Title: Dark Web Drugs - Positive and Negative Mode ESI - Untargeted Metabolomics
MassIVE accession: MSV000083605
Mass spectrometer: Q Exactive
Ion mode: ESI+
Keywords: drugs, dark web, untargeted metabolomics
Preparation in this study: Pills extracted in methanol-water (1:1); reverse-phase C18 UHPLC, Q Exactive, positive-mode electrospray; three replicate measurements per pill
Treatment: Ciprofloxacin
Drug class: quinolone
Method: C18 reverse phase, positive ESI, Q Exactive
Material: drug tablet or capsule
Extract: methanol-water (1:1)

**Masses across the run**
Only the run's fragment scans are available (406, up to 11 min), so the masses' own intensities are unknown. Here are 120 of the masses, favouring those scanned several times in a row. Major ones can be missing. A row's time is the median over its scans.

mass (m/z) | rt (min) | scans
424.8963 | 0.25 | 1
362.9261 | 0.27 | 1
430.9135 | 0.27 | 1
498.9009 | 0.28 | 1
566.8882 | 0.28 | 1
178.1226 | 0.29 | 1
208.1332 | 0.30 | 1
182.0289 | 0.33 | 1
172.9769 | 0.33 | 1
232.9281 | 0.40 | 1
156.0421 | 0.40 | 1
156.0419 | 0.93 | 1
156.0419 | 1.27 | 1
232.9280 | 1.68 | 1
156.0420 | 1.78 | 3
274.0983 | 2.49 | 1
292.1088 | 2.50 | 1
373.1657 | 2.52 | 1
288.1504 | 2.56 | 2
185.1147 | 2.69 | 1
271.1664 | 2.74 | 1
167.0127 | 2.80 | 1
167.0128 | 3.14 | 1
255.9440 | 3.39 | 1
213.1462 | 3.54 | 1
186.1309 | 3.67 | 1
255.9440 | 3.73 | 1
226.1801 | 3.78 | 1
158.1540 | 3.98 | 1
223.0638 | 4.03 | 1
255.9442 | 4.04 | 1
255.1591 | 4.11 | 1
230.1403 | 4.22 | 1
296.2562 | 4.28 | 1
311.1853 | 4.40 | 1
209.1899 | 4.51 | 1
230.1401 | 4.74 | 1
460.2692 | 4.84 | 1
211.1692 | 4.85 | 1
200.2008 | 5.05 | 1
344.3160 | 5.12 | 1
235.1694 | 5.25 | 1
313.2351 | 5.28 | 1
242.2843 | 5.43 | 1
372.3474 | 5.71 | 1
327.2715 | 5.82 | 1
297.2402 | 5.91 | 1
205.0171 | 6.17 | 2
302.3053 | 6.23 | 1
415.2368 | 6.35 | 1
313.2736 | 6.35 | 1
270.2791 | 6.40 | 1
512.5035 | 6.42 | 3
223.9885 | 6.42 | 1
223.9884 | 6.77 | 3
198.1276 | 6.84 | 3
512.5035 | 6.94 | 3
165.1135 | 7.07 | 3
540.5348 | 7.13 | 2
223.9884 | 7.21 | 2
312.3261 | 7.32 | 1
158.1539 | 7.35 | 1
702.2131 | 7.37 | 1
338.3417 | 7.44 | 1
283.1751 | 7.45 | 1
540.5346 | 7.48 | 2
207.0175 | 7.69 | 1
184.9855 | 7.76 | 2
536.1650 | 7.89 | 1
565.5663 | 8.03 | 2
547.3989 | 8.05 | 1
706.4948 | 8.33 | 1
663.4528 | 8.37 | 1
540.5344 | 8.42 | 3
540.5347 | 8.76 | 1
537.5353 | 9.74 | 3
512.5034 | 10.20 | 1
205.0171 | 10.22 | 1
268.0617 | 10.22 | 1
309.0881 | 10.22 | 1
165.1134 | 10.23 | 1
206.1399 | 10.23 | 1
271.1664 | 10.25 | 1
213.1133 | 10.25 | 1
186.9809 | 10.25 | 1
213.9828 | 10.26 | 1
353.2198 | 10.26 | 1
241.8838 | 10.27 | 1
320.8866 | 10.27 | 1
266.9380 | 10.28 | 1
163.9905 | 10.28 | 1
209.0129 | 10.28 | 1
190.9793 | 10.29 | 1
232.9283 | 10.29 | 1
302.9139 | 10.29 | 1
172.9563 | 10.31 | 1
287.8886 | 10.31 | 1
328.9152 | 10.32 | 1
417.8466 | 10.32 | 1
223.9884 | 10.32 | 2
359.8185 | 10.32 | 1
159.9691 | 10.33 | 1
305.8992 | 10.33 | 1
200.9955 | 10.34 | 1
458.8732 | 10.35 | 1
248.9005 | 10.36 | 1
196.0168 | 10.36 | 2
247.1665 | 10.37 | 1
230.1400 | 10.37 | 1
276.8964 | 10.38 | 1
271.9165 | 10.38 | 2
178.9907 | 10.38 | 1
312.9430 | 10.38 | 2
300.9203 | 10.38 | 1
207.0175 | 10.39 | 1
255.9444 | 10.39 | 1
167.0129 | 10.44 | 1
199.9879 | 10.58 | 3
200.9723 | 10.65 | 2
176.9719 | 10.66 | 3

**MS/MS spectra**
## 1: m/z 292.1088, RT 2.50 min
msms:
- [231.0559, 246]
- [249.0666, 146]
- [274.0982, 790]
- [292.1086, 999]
C14H15FN3O3+; most likely C14H14FN3O3 as [M+H]+. No structure assigned.
Structure candidates for C14H14FN3O3 [M+H]+, most likely first: O=C(O)c1c[nH]c2cc(N3CCNCC3)c(F)cc2c1=O 0.26 | something else 0.74

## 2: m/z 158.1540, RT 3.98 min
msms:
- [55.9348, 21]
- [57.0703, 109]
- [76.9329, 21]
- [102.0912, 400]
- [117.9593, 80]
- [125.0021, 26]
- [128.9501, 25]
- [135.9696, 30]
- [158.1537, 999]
Peaks explained: 102.0912 C5H12NO+, 57.0703 C4H9+. C9H20NO+; most likely C9H19NO as [M+H]+. No structure assigned.

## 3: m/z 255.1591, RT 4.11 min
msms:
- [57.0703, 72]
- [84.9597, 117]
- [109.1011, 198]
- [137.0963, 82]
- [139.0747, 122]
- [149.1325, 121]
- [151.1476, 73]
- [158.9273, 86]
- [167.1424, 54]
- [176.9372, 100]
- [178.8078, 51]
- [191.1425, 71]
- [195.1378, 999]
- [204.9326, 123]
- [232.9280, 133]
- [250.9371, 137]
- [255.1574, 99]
Assigned ions: 195.1378 C12H19O2+, 151.1476 C11H19+, 149.1325 C11H17+, 139.0747 C8H11O2+, 137.0963 C9H13O+, 109.1011 C8H13+. C14H23O4+; most likely C14H22O4 as [M+H]+. No structure assigned.

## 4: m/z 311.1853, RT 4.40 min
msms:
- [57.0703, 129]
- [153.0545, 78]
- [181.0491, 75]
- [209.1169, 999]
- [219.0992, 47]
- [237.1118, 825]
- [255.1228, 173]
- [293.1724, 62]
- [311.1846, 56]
Precursor loses C4H8 to 255.1228. Fragment formulas: 255.1228 C13H19O5+, 237.1118 C13H17O4+, 209.1169 C12H17O3+, 181.0491 C9H9O4+, 153.0545 C8H9O3+, 57.0703 C4H9+. C17H27O5+; most likely C17H26O5 as [M+H]+. No structure assigned.

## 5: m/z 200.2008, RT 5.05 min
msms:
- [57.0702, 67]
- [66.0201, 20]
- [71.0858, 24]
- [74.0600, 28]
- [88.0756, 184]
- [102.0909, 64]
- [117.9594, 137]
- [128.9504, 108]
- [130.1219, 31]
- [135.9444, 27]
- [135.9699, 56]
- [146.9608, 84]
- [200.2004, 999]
Likely Dodecanamide, CCCCCCCCCCCC(N)=O or a close isomer (C12H25NO, [M+H]+).

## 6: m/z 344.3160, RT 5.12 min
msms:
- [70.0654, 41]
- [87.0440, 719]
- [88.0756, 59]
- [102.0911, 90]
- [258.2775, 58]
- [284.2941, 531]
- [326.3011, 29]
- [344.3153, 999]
Precursor loses C2H4O2 to 284.2941. C20H42NO3+; most likely C20H41NO3 as [M+H]+. No structure assigned.
Structure candidates for C20H41NO3 [M+H]+, most likely first: CCCCCCCCCCCCCCN(CCO)CCOC(C)=O (in silico) 0.19 | something else 0.81

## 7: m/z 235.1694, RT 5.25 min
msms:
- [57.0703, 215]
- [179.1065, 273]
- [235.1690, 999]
Precursor loses C4H8 to 179.1065. Peaks explained: 179.1065 C11H15O2+, 57.0703 C4H9+. [M+H]+ of C15H22O2, probably 3,5-Ditert-butyl-4-hydroxybenzaldehyde, CC(C)(C)c1cc(C=O)cc(C(C)(C)C)c1O.
Structure candidates for C15H22O2 [M+H]+, most likely first: 3,5-Ditert-butyl-4-hydroxybenzaldehyde, CC(C)(C)c1cc(C=O)cc(C(C)(C)C)c1O 0.88 | 3,5-Di-tert-butylsalicylaldehyde, CC(C)(C)c1cc(C=O)c(O)c(C(C)(C)C)c1 0.06 | something else 0.06

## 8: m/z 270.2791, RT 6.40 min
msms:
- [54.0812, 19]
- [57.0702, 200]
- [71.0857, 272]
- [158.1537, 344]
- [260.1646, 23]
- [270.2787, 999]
Assigned ions: 158.1537 C9H20NO+, 71.0857 C5H11+, 57.0702 C4H9+. C17H36NO+; most likely C17H35NO as [M+H]+. No structure assigned.
Structure candidates for C17H35NO [M+H]+, most likely first: N,N-bis(2-ethylhexyl)formamide, CCCCC(CC)CN(C=O)CC(CC)CCCC 0.28 | N,N-dioctylformamide, CCCCCCCCN(C=O)CCCCCCCC 0.06 | N-octylnonanamide, CCCCCCCCNC(=O)CCCCCCCC 0.04 | something else 0.62

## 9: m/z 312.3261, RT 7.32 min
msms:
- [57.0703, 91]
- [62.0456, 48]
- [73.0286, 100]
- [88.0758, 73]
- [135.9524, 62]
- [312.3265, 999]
C20H42NO+; most likely C20H41NO as [M+H]+. No structure assigned.

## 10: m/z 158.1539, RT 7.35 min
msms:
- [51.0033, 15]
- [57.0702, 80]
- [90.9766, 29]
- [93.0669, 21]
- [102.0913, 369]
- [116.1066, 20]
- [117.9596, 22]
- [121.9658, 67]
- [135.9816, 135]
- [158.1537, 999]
Precursor loses C4H8 to 102.0913. C9H20NO+; most likely C9H19NO as [M+H]+. No structure assigned.
Structure candidates for C9H19NO [M+H]+, most likely first: N-(2-methylpropyl)pentanamide, CCCCC(=O)NCC(C)C 0.06 | N,N-dibutylformamide, CCCCN(C=O)CCCC 0.05 | something else 0.89

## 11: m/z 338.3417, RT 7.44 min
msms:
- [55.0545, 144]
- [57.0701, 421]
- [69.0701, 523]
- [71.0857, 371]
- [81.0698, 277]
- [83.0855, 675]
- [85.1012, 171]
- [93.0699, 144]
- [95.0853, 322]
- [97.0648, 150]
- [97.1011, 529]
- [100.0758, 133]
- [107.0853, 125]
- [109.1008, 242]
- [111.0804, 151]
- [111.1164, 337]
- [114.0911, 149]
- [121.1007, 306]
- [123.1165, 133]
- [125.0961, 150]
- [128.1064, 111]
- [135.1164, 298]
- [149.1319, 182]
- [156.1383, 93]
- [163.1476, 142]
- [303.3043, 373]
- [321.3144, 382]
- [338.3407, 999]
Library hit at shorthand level: FA 22:1 amide | C22H43NO | [M+H]+.

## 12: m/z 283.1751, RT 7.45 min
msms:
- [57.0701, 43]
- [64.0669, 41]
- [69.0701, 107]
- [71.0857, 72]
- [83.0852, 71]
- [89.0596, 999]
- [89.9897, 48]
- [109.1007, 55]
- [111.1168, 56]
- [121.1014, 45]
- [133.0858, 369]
Assigned product ions: 133.0858 C6H13O3+, 111.1168 C8H15+, 89.0596 C4H9O2+, 83.0852 C6H11+, 71.0857 C5H11+, 69.0701 C5H9+. [M+H]+ of C12H26O7, probably Hexaethylene glycol, OCCOCCOCCOCCOCCOCCO.
Structure candidates for C12H26O7 [M+H]+, most likely first: Hexaethylene glycol, OCCOCCOCCOCCOCCOCCO 0.90 | something else 0.10

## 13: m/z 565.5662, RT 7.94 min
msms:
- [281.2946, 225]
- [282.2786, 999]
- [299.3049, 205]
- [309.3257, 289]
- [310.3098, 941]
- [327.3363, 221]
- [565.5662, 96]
Likely N-[2-(hexadecanoylamino)ethyl]octadecanamide, CCCCCCCCCCCCCCCCCC(=O)NCCNC(=O)CCCCCCCCCCCCCCC or a close isomer (C36H72N2O2, [M+H]+).

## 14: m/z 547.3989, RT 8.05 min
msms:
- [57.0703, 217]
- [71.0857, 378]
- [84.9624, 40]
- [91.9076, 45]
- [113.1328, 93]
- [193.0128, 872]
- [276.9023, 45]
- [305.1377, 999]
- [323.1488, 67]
C33H55O6+; most likely C33H54O6 as [M+H]+. No structure assigned.

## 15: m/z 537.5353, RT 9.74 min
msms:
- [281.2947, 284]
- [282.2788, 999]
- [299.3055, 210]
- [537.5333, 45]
Fragment formulas: 299.3055 C18H39N2O+, 282.2788 C18H36NO+, 281.2947 C18H37N2+. Likely N-[2-(hexadecanoylamino)ethyl]hexadecanamide, CCCCCCCCCCCCCCCC(=O)NCCNC(=O)CCCCCCCCCCCCCCC or a close isomer (C34H68N2O2, [M+H]+).

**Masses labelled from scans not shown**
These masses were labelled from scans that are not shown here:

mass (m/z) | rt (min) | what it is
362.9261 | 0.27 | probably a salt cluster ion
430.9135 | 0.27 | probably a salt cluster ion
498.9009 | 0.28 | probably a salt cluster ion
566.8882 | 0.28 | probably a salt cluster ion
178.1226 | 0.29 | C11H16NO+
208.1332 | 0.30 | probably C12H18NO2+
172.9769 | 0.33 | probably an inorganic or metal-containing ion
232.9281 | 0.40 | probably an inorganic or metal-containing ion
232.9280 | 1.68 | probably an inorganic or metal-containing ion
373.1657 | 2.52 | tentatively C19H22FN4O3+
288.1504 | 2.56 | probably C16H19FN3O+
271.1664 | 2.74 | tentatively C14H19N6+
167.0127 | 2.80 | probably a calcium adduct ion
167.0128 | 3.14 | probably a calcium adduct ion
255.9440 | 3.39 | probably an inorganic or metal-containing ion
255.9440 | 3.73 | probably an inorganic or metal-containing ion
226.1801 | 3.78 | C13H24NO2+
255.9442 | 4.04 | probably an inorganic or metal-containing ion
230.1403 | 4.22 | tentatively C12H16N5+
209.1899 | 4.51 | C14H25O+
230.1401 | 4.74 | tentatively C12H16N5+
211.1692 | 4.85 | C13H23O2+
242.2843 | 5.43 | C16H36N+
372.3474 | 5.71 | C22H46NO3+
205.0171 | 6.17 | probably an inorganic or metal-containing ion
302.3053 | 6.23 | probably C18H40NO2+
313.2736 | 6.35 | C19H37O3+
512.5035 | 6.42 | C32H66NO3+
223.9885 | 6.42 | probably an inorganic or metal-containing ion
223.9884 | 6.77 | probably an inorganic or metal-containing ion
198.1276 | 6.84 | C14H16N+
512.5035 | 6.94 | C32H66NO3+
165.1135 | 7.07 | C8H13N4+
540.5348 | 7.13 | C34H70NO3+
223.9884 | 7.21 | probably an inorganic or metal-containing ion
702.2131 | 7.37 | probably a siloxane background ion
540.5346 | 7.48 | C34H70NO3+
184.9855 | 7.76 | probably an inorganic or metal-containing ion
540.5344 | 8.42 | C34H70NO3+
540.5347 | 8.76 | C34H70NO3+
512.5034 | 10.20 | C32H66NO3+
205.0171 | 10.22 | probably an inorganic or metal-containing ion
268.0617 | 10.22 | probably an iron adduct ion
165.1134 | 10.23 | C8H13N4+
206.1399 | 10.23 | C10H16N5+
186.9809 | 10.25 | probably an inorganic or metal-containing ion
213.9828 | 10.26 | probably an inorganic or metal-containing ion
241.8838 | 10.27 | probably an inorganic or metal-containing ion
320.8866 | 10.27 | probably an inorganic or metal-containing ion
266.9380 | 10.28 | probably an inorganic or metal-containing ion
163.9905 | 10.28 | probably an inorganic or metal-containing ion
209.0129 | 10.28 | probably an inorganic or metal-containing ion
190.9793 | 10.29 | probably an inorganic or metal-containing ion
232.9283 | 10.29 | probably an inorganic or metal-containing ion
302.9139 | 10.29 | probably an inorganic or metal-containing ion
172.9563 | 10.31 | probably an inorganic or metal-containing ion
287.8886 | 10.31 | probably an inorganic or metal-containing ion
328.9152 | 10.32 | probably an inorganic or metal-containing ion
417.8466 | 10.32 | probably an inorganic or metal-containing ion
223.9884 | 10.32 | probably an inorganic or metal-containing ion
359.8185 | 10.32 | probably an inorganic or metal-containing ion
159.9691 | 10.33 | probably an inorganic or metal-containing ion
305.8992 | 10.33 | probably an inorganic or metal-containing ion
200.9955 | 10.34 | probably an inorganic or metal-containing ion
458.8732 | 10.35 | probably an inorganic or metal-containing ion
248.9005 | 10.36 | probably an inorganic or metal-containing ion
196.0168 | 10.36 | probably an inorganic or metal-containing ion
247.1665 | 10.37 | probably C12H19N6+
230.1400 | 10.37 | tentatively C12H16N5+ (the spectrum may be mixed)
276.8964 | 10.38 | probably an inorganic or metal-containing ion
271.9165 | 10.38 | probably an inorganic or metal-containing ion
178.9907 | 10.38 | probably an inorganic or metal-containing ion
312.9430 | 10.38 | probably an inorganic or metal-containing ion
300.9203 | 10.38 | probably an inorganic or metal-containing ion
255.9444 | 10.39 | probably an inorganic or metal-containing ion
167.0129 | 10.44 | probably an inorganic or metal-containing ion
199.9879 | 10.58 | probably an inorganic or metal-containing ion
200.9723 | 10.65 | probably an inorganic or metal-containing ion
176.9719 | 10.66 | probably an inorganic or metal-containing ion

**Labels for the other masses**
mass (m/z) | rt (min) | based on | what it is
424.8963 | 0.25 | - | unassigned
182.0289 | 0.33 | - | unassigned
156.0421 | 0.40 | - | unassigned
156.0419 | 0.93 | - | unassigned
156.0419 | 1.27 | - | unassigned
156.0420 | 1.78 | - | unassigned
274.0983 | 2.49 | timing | probably [M+H-H2O]+ of the molecule that gives 292.1088 (C14H14FN3O3)
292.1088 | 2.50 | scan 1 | probably C14H14FN3O3 [M+H]+
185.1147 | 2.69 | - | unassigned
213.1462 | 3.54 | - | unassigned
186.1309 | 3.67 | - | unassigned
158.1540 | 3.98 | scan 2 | probably C9H19NO [M+H]+
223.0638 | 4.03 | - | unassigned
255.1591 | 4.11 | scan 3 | probably C14H22O4 [M+H]+
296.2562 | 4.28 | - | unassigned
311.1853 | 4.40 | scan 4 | probably C17H26O5 [M+H]+
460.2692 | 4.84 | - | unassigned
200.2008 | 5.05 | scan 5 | likely Dodecanamide or an isomer, C12H25NO [M+H]+, usually a lab contaminant
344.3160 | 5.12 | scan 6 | probably C20H41NO3 [M+H]+
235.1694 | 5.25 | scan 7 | likely 3,5-Ditert-butyl-4-hydroxybenzaldehyde, C15H22O2 [M+H]+, usually a lab contaminant
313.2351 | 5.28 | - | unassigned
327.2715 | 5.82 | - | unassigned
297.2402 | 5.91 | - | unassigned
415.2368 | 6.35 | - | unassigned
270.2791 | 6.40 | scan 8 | probably C17H35NO [M+H]+
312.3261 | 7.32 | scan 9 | probably C20H41NO [M+H]+
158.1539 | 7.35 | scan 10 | probably C9H19NO [M+H]+
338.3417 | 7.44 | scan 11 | putatively FA 22:1 amide, C22H43NO [M+H]+, usually a lab contaminant
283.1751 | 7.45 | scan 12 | likely Hexaethylene glycol, C12H26O7 [M+H]+, usually a lab contaminant
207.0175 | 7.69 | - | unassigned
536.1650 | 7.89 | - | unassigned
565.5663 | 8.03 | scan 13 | likely N-[2-(hexadecanoylamino)ethyl]octadecanamide or an isomer, C36H72N2O2 [M+H]+, usually a lab contaminant
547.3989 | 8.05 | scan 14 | probably C33H54O6 [M+H]+
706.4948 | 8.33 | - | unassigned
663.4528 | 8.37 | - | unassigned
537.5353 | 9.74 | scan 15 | likely N-[2-(hexadecanoylamino)ethyl]hexadecanamide or an isomer, C34H68N2O2 [M+H]+, usually a lab contaminant
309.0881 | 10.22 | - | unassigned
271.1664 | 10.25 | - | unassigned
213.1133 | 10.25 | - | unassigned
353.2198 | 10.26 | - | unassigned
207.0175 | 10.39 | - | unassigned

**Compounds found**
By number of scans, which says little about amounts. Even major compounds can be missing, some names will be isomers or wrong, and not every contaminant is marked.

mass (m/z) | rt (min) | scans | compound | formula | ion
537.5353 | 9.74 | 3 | likely N-[2-(hexadecanoylamino)ethyl]hexadecanamide or an isomer, usually a lab contaminant | C34H68N2O2 | [M+H]+
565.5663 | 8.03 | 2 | likely N-[2-(hexadecanoylamino)ethyl]octadecanamide or an isomer, usually a lab contaminant | C36H72N2O2 | [M+H]+
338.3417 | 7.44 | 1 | putatively FA 22:1 amide, usually a lab contaminant | C22H43NO | [M+H]+
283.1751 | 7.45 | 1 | likely Hexaethylene glycol, usually a lab contaminant | C12H26O7 | [M+H]+
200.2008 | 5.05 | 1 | likely Dodecanamide or an isomer, usually a lab contaminant | C12H25NO | [M+H]+
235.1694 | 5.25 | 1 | likely 3,5-Ditert-butyl-4-hydroxybenzaldehyde, usually a lab contaminant | C15H22O2 | [M+H]+